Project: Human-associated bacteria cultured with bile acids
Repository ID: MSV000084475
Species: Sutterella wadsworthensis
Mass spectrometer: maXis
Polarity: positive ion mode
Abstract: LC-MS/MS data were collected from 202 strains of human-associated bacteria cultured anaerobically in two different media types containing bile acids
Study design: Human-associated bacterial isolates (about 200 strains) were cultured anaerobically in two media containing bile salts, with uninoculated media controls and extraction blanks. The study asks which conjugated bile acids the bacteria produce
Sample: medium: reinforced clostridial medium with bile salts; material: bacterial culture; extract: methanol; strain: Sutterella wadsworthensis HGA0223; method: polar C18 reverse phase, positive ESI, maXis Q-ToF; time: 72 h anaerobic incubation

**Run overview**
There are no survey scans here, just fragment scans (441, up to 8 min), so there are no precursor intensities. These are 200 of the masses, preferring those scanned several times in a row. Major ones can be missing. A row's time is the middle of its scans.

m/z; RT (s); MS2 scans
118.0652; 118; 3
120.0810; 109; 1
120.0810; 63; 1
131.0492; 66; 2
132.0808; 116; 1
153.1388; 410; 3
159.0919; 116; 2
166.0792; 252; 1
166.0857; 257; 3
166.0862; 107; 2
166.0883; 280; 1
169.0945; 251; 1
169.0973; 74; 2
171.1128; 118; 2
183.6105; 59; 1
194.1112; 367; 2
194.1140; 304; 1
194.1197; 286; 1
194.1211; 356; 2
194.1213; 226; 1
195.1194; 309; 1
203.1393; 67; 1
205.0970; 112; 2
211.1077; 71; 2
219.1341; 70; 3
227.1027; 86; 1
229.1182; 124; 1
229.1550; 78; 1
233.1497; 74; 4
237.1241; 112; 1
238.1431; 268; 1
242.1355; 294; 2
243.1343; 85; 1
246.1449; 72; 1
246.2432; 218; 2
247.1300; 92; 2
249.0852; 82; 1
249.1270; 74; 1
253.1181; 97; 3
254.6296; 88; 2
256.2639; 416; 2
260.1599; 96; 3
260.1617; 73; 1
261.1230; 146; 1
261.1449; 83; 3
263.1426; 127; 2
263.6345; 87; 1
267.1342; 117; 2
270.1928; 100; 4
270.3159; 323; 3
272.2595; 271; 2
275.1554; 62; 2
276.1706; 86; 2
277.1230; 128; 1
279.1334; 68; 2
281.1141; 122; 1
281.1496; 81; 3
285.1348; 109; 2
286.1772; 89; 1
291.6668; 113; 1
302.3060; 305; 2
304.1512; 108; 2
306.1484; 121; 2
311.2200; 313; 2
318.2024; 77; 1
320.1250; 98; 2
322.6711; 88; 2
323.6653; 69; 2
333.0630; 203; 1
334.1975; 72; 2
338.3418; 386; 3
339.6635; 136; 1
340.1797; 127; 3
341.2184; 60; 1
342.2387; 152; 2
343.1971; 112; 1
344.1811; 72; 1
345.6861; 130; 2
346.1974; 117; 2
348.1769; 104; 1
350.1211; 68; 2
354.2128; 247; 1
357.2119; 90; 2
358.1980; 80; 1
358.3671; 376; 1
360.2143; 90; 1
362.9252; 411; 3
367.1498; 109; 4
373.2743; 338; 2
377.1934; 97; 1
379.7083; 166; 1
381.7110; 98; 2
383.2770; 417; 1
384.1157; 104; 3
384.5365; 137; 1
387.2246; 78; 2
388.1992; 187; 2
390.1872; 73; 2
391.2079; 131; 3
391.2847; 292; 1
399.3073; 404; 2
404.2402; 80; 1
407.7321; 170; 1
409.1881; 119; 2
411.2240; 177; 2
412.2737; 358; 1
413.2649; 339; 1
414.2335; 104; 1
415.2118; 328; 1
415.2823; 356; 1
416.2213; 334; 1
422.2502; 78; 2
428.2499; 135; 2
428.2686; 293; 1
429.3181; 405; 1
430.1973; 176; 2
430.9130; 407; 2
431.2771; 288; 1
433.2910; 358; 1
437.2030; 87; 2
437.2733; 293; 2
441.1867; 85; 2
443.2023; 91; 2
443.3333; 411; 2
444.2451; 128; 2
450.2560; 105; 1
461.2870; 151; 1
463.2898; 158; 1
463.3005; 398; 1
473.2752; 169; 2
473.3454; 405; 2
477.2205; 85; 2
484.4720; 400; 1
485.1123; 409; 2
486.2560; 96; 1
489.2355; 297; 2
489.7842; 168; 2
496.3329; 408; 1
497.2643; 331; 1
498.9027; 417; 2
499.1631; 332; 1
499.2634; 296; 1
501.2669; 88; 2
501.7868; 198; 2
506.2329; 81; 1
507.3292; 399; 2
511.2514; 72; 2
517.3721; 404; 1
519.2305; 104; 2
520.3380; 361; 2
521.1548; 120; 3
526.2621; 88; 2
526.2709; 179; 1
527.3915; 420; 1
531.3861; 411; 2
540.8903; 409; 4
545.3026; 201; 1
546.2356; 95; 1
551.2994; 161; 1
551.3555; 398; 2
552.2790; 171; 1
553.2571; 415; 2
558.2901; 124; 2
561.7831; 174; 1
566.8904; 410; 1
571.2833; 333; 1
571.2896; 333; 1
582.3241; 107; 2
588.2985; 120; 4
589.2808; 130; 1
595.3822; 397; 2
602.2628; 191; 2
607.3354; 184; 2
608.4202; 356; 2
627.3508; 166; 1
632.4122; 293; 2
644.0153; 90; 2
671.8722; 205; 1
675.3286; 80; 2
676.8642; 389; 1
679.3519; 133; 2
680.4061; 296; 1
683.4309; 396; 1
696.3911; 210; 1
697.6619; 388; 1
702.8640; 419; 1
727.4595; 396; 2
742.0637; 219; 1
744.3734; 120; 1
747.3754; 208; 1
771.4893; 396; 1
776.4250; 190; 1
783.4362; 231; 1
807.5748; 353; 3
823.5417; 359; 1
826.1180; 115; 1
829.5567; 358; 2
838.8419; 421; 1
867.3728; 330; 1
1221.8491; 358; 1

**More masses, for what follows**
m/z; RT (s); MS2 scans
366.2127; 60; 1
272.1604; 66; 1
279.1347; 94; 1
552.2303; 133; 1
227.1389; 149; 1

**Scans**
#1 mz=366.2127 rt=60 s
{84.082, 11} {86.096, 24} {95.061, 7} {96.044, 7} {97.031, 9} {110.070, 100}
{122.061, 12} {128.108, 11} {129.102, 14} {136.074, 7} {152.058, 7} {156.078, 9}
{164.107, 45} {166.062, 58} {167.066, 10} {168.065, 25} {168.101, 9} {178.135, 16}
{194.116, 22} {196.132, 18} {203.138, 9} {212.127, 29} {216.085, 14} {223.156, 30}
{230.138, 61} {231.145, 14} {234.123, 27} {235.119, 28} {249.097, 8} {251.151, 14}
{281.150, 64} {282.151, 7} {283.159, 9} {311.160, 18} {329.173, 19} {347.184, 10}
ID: [M+H]+ of C17H27N5O4; a weak lead is CCC(C)C(N)C(=O)NC(Cc1cnc[nH]1)C(=O)N1CCCC1C(=O)O or something close to it. (p = 0.52)

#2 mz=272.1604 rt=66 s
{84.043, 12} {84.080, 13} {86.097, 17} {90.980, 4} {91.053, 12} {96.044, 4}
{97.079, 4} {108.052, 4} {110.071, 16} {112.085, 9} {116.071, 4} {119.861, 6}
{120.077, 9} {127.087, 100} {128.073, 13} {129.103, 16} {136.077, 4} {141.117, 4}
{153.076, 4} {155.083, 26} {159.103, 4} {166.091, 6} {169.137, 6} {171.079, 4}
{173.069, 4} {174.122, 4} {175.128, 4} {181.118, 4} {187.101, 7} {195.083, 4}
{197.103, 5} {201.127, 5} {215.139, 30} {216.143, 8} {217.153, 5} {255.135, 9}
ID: [M+H]+ of C12H21N3O4; a weak lead is Gly-Pro-Val, CC(C)C(NC(=O)C1CCCN1C(=O)CN)C(=O)O or something close to it. (p = 0.64)

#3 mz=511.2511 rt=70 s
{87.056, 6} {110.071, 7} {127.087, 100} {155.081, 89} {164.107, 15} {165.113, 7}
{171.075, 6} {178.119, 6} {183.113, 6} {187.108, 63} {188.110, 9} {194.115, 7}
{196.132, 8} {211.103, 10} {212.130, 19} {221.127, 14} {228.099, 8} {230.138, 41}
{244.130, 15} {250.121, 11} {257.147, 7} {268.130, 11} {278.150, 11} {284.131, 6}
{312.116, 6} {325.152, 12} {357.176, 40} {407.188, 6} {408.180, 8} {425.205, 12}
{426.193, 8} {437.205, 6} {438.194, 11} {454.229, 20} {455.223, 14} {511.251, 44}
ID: [M+H]+ of C22H34N6O8; a weak lead is CC(NC(=O)C1CCCN1C(=O)CNC(=O)C1CC(O)CN1C(=O)C1CCCN1C(=O)CN)C(=O)O or something close to it. (p = 0.68)

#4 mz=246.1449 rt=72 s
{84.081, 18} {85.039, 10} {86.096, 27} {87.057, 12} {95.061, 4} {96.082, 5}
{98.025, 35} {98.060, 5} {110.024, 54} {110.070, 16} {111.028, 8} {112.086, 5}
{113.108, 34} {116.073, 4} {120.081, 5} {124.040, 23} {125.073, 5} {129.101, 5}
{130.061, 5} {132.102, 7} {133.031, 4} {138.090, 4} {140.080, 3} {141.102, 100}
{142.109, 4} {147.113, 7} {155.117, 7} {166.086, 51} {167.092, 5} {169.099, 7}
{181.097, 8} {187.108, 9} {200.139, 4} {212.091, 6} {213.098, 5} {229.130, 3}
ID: [M+H]+ of C10H19N3O4; a weak lead is Asn-Leu, CC(C)CC(NC(=O)C(N)CC(N)=O)C(=O)O or something close to it. (p = 0.62) Class: Carboxylic acids and derivatives.

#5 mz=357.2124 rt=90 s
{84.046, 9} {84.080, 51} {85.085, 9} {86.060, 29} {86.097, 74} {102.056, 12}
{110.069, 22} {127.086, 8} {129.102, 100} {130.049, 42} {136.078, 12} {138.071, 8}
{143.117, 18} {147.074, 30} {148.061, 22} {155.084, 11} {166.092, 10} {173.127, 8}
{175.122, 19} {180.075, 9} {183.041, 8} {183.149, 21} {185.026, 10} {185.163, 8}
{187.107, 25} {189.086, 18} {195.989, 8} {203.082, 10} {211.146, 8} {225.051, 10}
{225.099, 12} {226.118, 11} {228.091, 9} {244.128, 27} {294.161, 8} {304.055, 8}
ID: [M+H]+ of C16H28N4O5; a weak lead is Ile-Pro-Gln, CCC(C)C(N)C(=O)N1CCCC1C(=O)NC(CCC(N)=O)C(=O)O or something close to it. A better scan would help confirm this. (p = 0.51).
Chance of each structure for C16H28N4O5 [M+H]+: Ile-Pro-Gln, CCC(C)C(N)C(=O)N1CCCC1C(=O)NC(CCC(N)=O)C(=O)O 31%; Leu-Pro-Gln, CC(C)CC(N)C(=O)N1CCCC1C(=O)NC(CCC(N)=O)C(=O)O 16%; other 53%

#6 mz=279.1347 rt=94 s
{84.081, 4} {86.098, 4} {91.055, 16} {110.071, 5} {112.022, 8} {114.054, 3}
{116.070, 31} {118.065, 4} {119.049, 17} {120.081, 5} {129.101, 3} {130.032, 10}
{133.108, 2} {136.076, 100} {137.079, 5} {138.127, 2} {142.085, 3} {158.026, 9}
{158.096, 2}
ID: Formula C14H18N2O4, ion [M+H]+. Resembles tyrosyl-proline (C(=O)(O)C1CCCN1C(=O)C(N)Cc1ccc(O)cc1) but not peak for peak; possibly an isomer.

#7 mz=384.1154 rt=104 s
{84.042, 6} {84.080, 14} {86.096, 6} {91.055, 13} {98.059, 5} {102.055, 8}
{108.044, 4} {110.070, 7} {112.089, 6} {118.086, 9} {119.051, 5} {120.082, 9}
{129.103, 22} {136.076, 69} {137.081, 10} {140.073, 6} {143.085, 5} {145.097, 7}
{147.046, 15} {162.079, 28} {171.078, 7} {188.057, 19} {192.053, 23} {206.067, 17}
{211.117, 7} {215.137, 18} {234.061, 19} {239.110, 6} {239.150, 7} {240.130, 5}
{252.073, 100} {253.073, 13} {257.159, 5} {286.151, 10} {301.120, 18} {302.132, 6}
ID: [M+H]+ of C14H17N5O8, probably S-N6-succinyladenosine, O=C(O)CC(Nc1ncnc2c1ncn2C1OC(CO)C(O)C1O)C(=O)O. (p = 0.78). Class: Purine nucleosides.
Chance of each structure for C14H17N5O8 [M+H]+: S-N6-succinyladenosine, O=C(O)CC(Nc1ncnc2c1ncn2C1OC(CO)C(O)C1O)C(=O)O 78%; other 22%

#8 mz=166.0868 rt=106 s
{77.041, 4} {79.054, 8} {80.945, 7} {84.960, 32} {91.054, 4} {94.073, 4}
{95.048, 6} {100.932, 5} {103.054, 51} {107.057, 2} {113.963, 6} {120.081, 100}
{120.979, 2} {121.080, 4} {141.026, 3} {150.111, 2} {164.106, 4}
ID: [M+H]+ of C9H11NO2, probably Phenylalanine, NC(Cc1ccccc1)C(=O)O. (p = 0.83). Class: Carboxylic acids and derivatives. A better scan would help confirm this.
Chance of each structure for C9H11NO2 [M+H]+: Phenylalanine, NC(Cc1ccccc1)C(=O)O 83%; other 17%

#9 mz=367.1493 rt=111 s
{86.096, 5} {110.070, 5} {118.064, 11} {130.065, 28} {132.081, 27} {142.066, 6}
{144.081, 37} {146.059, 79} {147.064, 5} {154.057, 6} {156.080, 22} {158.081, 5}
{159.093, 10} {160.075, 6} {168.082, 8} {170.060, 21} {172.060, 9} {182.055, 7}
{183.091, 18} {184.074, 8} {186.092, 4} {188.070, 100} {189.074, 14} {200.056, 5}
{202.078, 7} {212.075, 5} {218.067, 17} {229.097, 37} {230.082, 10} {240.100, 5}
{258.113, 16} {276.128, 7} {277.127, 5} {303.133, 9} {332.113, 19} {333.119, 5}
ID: Level 3: C17H22N2O7 | [M+H]+ | 1-beta-D-Glucopyranosyl-L-tryptophan or isomer | NC(Cc1cn(C2OC(CO)C(O)C(O)C2O)c2ccccc12)C(=O)O. Class: Nucleoside and nucleotide analogues.

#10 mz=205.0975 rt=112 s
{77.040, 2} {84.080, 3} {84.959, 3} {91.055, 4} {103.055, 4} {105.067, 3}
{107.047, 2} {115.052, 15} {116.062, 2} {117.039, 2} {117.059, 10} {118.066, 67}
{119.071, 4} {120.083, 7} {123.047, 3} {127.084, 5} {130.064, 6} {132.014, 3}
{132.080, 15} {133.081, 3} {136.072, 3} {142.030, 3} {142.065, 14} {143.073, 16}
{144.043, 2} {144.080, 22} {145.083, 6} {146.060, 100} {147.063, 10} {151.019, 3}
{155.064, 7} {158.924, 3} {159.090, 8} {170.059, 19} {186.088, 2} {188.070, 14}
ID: Tentative: Tryptophan (C11H12N2O2, [M+H]+), NC(Cc1c[nH]c2ccccc12)C(=O)O, or a close isomer. Compound class: Organoheterocyclic compounds / Indoles and derivatives.

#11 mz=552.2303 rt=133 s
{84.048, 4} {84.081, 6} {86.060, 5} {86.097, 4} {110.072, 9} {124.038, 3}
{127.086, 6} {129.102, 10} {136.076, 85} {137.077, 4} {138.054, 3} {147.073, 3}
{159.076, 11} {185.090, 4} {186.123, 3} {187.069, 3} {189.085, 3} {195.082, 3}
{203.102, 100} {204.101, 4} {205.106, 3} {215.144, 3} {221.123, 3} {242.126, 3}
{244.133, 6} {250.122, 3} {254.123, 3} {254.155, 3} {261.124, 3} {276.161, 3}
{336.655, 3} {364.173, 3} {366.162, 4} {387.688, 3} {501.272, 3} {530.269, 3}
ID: [M+H]+ of C24H33N5O10; a weak lead is CC(NC(=O)C(N)CC(=O)O)C(=O)NC(Cc1ccc(O)cc1)C(=O)N1CCCC1C(=O)NC(CO)C(=O)O or something close to it. (p = 0.51). Class: Polypeptides.
Chance of each structure for C24H33N5O10 [M+H]+: CC(NC(=O)C(N)CC(=O)O)C(=O)NC(Cc1ccc(O)cc1)C(=O)N1CCCC1C(=O)NC(CO)C(=O)O 7%; NCC(=O)NC(CCC(=O)O)C(=O)NC(Cc1ccc(O)cc1)C(=O)N1CCCC1C(=O)NC(CO)C(=O)O (in silico) 3%; other 90%

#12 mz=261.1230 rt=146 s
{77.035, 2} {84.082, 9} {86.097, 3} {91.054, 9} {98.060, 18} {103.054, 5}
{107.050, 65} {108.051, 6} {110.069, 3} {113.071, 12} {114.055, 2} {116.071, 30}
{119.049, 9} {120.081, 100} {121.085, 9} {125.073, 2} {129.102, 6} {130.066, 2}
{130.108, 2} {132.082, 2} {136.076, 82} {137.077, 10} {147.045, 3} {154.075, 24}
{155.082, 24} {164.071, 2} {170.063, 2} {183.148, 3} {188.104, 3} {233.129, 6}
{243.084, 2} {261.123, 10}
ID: [M+H]+ of C14H16N2O3; probably cyclo(tyrosyl-prolyl), O=C1NC(Cc2ccc(O)cc2)C(=O)N2CCCC12 or a near isomer. (p = 0.86) Class: Carboxylic acids and derivatives.

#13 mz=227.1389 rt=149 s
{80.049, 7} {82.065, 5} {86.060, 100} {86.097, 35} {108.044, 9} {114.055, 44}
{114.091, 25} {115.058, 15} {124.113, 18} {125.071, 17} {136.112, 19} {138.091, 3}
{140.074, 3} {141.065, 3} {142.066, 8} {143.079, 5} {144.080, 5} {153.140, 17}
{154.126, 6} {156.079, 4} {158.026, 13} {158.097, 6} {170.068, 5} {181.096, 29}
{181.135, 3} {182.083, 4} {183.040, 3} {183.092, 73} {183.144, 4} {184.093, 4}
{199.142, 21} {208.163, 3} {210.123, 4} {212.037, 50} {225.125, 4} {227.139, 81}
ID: [M+H]+ of C11H18N2O3; probably cyclo(L-Leu-L-4-Hyp), CC(C)CC1NC(=O)C2CC(O)CN2C1=O or a near isomer. (p = 0.80). Class: Carboxylic acids and derivatives.
Chance of each structure for C11H18N2O3 [M+H]+: cyclo(L-Leu-L-4-Hyp), CC(C)CC1NC(=O)C2CC(O)CN2C1=O 25%; CC(C)CC1NC(=O)C2C(O)CCN2C1=O 13%; CCC(C)C1NC(=O)C2CC(O)CN2C1=O 5%; other 57%

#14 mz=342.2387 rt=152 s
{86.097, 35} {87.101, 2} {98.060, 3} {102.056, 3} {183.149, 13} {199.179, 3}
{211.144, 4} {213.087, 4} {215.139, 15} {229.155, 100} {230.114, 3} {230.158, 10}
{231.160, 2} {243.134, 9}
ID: [M+H]+ of C17H31N3O4: diprotin A, CCC(C)C(N)C(=O)N1CCCC1C(=O)NC(C(=O)O)C(C)CC, or an isomer much like it. (p = 0.90)

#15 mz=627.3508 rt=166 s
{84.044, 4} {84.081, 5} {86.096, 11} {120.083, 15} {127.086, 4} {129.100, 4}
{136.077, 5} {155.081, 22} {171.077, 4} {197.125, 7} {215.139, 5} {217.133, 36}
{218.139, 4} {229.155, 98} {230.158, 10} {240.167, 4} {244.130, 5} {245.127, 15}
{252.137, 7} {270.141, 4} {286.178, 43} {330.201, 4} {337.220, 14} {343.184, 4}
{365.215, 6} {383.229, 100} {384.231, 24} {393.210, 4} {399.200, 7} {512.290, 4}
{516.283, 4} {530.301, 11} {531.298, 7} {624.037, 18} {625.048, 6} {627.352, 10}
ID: [M+H]+ of C32H46N6O7; a weak lead is Isoleucine, L-prolyl-phenylalanyl-prolylglycyl-prolyl-, CCC(C)C(NC(=O)C1CCCN1C(=O)CNC(=O)C1CCCN1C(=O)C(Cc1ccccc1)NC(=O)C1CCCN1)C(=O)O or something close to it. (p = 0.69) Class: Polypeptides.

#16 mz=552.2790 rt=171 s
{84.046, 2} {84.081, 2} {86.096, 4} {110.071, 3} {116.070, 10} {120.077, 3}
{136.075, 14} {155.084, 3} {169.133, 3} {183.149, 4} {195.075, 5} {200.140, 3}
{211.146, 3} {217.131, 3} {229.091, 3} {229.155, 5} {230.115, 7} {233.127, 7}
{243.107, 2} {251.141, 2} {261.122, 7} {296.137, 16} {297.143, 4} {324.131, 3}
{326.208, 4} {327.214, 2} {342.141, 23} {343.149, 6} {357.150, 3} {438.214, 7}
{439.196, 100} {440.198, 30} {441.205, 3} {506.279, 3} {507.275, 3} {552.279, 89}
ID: [M+Na]+ of C27H39N5O6; a weak lead is CCC(C)C(NC(=O)C1CCCN1C(=O)C(Cc1ccccc1)NC(=O)C1CCCN1C(=O)CN)C(=O)O or something close to it. (p = 0.51).
Chance of each structure for C27H39N5O6 [M+Na]+: CCC(C)C(NC(=O)C1CCCN1C(=O)C(Cc1ccccc1)NC(=O)C1CCCN1C(=O)CN)C(=O)O 11%; CC(C)CC(NC(=O)C1CCCN1C(=O)C(Cc1ccccc1)NC(=O)C1CCCN1C(=O)CN)C(=O)O 5%; other 84%

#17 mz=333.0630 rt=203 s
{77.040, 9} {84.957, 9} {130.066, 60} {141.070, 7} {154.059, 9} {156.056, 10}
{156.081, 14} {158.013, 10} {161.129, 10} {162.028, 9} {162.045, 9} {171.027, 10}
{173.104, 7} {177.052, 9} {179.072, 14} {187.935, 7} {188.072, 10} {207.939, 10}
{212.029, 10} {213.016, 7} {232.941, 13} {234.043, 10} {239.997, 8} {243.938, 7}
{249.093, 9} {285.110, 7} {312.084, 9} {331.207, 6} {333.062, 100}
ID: [M+Na]+ of C12H14N4O4S; probably Sulfadimethoxine, COc1cc(NS(=O)(=O)c2ccc(N)cc2)nc(OC)n1 or a near isomer. (p = 0.82) Class: Benzene and substituted derivatives. This ion alone may not settle the call.

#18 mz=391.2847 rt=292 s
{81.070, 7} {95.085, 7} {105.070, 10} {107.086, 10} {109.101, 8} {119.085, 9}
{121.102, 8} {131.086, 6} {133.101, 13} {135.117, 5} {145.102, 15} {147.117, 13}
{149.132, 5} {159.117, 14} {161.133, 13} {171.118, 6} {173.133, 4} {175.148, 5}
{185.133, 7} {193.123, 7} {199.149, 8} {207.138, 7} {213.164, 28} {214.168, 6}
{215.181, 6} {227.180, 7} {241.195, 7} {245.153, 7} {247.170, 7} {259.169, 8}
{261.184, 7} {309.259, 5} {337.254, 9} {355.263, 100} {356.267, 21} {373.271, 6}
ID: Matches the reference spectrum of cholic acid. Formula C24H40O5, ion [M+H-H2O]+, structure C1CC2C3C(O)CC4CC(O)CCC4(C)C3CC(O)C2(C)C1C(C)CCC(=O)O. Alternative with the same formula: CC(CCC(=O)O)C1CCC2(O)C3C(O)CC4CC(O)CCC4(C)C3CCC12C.

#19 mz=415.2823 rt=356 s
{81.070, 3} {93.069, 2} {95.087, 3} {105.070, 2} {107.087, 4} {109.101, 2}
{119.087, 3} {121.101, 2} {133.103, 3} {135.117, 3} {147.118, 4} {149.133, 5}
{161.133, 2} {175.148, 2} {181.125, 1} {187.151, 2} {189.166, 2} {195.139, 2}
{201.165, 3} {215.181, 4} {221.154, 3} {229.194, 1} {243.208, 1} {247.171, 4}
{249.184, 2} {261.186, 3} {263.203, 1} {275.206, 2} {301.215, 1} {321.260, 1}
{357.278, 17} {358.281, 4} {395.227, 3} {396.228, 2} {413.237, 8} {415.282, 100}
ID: [M+Na]+ of C24H40O4: ChenoDeoxyCholic acid, CC(CCC(=O)O)C1CCC2C3C(O)CC4CC(O)CCC4(C)C3CCC12C, or an isomer much like it. (p = 0.94)

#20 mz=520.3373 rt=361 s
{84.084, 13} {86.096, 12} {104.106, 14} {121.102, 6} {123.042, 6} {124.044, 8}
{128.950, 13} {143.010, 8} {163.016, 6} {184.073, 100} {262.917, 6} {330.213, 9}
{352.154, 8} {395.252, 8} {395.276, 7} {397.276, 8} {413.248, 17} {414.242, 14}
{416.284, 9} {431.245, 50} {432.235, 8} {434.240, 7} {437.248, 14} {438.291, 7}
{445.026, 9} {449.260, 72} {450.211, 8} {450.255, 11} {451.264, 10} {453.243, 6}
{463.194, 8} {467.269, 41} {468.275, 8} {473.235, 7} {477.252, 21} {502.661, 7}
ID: [M+H]+ of LPC 18:2, C26H50NO7P (rule-based lipid annotation).

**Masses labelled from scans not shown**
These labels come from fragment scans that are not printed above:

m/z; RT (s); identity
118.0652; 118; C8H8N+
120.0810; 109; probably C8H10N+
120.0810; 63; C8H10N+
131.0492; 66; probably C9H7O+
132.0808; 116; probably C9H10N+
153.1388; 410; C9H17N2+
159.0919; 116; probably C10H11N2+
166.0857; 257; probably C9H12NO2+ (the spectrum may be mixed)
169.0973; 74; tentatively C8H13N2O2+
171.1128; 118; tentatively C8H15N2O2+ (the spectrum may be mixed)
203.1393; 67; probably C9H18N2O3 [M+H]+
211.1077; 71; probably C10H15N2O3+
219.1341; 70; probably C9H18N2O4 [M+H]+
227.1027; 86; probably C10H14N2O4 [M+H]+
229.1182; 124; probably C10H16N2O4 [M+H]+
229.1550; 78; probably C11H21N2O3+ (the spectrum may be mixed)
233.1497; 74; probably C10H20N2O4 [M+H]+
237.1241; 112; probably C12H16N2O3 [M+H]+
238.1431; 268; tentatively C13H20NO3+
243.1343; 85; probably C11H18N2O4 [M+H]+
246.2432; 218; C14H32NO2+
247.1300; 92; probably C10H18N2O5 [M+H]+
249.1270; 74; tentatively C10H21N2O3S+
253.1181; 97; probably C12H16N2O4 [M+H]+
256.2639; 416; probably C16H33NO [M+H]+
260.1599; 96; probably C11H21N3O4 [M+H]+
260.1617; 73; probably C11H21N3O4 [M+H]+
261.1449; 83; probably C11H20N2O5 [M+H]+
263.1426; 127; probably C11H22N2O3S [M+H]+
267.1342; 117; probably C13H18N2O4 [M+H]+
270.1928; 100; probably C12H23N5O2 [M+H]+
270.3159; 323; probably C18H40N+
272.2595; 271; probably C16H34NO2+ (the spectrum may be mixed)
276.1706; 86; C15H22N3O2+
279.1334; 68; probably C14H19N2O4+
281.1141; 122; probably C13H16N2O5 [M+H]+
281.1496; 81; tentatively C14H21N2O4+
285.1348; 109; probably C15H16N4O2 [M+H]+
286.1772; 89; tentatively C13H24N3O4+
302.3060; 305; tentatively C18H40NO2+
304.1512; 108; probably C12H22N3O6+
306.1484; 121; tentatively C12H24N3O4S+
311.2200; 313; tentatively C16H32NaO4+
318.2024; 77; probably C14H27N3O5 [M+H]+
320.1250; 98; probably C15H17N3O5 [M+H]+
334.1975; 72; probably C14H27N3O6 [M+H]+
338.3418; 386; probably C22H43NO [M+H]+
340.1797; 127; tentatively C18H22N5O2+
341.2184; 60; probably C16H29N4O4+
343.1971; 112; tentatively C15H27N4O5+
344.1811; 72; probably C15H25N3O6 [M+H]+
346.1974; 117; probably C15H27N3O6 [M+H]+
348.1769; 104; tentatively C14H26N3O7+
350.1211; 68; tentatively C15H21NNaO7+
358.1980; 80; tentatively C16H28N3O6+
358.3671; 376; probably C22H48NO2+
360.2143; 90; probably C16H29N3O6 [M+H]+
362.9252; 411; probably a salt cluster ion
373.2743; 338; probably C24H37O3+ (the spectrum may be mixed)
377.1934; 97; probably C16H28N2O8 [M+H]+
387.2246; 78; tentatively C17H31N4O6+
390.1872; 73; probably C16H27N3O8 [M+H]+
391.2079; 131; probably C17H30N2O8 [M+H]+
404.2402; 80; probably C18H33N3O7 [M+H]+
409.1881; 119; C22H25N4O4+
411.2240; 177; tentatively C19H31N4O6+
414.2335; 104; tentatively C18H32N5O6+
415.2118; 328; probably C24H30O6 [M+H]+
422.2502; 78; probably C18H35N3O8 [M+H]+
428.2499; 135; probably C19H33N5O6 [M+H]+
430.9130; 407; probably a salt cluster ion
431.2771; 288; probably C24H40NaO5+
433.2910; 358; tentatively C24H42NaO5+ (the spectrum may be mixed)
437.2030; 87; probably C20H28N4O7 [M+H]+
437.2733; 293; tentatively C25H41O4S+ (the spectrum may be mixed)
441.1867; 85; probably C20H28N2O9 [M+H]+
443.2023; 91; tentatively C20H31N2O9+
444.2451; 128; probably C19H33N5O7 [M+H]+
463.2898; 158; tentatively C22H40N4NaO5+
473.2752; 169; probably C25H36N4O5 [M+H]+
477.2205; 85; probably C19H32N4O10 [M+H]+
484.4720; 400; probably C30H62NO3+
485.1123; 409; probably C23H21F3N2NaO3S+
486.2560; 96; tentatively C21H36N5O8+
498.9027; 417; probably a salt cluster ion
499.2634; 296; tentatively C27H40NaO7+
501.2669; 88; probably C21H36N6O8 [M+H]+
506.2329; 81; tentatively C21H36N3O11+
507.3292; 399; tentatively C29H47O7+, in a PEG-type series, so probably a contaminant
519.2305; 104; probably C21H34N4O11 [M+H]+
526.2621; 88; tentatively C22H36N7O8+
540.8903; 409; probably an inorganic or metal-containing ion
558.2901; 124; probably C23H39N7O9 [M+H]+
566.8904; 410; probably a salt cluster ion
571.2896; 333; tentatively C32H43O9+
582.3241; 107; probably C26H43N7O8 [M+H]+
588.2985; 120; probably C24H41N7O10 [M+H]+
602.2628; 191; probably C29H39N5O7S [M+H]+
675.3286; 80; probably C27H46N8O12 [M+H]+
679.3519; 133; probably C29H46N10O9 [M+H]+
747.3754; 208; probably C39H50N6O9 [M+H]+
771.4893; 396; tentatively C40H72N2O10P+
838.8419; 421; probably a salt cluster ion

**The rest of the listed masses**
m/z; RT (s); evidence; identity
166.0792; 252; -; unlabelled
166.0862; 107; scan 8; likely Phenylalanine, C9H11NO2 [M+H]+
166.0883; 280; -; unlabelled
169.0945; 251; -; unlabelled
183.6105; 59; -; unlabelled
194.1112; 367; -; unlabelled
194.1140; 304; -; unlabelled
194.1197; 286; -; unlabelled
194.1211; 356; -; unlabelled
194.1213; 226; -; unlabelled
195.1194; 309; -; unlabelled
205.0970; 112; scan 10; tentatively Tryptophan or an isomer, C11H12N2O2 [M+H]+
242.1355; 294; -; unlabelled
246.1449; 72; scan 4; tentatively Asn-Leu or an isomer, C10H19N3O4 [M+H]+
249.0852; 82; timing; probably [M+Na]+ of the molecule that gives 227.1027 (C10H14N2O4)
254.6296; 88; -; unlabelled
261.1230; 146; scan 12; likely cyclo(tyrosyl-prolyl) or an isomer, C14H16N2O3 [M+H]+
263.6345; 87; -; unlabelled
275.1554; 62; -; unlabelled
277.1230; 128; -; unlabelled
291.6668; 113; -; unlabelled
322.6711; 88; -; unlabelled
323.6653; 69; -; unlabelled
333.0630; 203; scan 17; likely Sulfadimethoxine or an isomer, C12H14N4O4S [M+Na]+, often an added standard
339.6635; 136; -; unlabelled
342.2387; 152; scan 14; diprotin A or an isomer, C17H31N3O4 [M+H]+
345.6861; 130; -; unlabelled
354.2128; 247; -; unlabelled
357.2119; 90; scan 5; tentatively Ile-Pro-Gln or an isomer, C16H28N4O5 [M+H]+
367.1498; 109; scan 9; tentatively 1-beta-D-Glucopyranosyl-L-tryptophan or an isomer, C17H22N2O7 [M+H]+
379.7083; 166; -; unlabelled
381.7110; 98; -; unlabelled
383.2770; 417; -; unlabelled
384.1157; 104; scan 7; likely S-N6-succinyladenosine, C14H17N5O8 [M+H]+
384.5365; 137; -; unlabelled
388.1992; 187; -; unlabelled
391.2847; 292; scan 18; putatively cholic acid or an isomer, C24H40O5 [M+H-H2O]+
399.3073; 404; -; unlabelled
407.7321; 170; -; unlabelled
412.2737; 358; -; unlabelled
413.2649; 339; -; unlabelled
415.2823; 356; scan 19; ChenoDeoxyCholic acid or an isomer, C24H40O4 [M+Na]+
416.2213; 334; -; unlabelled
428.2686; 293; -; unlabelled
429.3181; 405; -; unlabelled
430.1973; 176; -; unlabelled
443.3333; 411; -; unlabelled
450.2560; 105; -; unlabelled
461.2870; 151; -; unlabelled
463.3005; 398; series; probably a PEG-type polymer or detergent, one of a series 44.026 Da apart in neutral mass
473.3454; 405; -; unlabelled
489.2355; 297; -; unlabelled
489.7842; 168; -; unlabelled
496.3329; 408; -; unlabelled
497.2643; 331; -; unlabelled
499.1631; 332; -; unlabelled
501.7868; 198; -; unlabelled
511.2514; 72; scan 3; tentatively CC(NC(=O)C1CCCN1C(=O)CNC(=O)C1CC(O)CN1C(=O)C1CCCN1C(=O)CN)C(=O)O or an isomer, C22H34N6O8 [M+H]+
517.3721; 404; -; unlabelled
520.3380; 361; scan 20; LPC 18:2, C26H50NO7P [M+H]+
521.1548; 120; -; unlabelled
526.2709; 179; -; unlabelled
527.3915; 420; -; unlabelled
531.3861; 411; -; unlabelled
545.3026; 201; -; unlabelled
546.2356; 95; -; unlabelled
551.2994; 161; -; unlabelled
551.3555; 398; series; probably a PEG-type polymer or detergent, one of a series 44.026 Da apart in neutral mass
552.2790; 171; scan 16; tentatively CCC(C)C(NC(=O)C1CCCN1C(=O)C(Cc1ccccc1)NC(=O)C1CCCN1C(=O)CN)C(=O)O or an isomer, C27H39N5O6 [M+Na]+
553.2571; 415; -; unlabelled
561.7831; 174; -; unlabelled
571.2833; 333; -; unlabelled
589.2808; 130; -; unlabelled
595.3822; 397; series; probably a PEG-type polymer or detergent, one of a series 44.026 Da apart in neutral mass
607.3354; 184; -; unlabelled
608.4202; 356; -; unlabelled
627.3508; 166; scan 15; tentatively Isoleucine, L-prolyl-phenylalanyl-prolylglycyl-prolyl- or an isomer, C32H46N6O7 [M+H]+
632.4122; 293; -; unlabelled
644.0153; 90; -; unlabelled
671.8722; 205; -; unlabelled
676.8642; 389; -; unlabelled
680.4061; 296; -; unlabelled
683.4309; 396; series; probably a PEG-type polymer or detergent, one of a series 44.026 Da apart in neutral mass
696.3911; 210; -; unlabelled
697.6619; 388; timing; probably [2M+Na]+ of the molecule that gives 338.3418 (C22H43NO)
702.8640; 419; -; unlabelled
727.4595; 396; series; probably a PEG-type polymer or detergent, one of a series 44.026 Da apart in neutral mass
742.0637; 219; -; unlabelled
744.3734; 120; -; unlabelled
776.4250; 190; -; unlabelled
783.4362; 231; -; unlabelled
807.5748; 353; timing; probably [2M+Na]+ of the molecule that gives 415.2823 (ChenoDeoxyCholic acid or an isomer)
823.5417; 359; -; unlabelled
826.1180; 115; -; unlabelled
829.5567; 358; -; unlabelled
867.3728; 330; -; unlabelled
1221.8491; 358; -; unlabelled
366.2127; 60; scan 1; tentatively CCC(C)C(N)C(=O)NC(Cc1cnc[nH]1)C(=O)N1CCCC1C(=O)O or an isomer, C17H27N5O4 [M+H]+
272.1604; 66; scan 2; tentatively Gly-Pro-Val or an isomer, C12H21N3O4 [M+H]+
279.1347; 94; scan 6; tentatively tyrosyl-proline or an isomer, C14H18N2O4 [M+H]+
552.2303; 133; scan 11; tentatively CC(NC(=O)C(N)CC(=O)O)C(=O)NC(Cc1ccc(O)cc1)C(=O)N1CCCC1C(=O)NC(CO)C(=O)O or an isomer, C24H33N5O10 [M+H]+
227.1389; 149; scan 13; likely cyclo(L-Leu-L-4-Hyp) or an isomer, C11H18N2O3 [M+H]+

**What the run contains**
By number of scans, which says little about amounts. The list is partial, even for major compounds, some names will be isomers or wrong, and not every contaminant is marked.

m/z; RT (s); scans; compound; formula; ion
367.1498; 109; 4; tentatively 1-beta-D-Glucopyranosyl-L-tryptophan or an isomer; C17H22N2O7; [M+H]+
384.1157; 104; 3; likely S-N6-succinyladenosine; C14H17N5O8; [M+H]+
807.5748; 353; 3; ChenoDeoxyCholic acid or an isomer; C24H40O4; probably [2M+Na]+
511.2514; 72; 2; tentatively CC(NC(=O)C1CCCN1C(=O)CNC(=O)C1CC(O)CN1C(=O)C1CCCN1C(=O)CN)C(=O)O or an isomer; C22H34N6O8; [M+H]+
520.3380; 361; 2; LPC 18:2; C26H50NO7P; [M+H]+
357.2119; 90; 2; tentatively Ile-Pro-Gln or an isomer; C16H28N4O5; [M+H]+
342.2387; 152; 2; diprotin A or an isomer; C17H31N3O4; [M+H]+
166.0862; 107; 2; likely Phenylalanine; C9H11NO2; [M+H]+
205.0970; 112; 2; tentatively Tryptophan or an isomer; C11H12N2O2; [M+H]+
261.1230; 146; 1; likely cyclo(tyrosyl-prolyl) or an isomer; C14H16N2O3; [M+H]+
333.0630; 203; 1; likely Sulfadimethoxine or an isomer, often an added standard; C12H14N4O4S; [M+Na]+
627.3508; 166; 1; tentatively Isoleucine, L-prolyl-phenylalanyl-prolylglycyl-prolyl- or an isomer; C32H46N6O7; [M+H]+
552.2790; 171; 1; tentatively CCC(C)C(NC(=O)C1CCCN1C(=O)C(Cc1ccccc1)NC(=O)C1CCCN1C(=O)CN)C(=O)O or an isomer; C27H39N5O6; [M+Na]+
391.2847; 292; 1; putatively cholic acid or an isomer; C24H40O5; [M+H-H2O]+
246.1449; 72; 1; tentatively Asn-Leu or an isomer; C10H19N3O4; [M+H]+
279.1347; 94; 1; tentatively tyrosyl-proline or an isomer; C14H18N2O4; [M+H]+
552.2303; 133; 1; tentatively CC(NC(=O)C(N)CC(=O)O)C(=O)NC(Cc1ccc(O)cc1)C(=O)N1CCCC1C(=O)NC(CO)C(=O)O or an isomer; C24H33N5O10; [M+H]+
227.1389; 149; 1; likely cyclo(L-Leu-L-4-Hyp) or an isomer; C11H18N2O3; [M+H]+
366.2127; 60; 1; tentatively CCC(C)C(N)C(=O)NC(Cc1cnc[nH]1)C(=O)N1CCCC1C(=O)O or an isomer; C17H27N5O4; [M+H]+
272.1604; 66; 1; tentatively Gly-Pro-Val or an isomer; C12H21N3O4; [M+H]+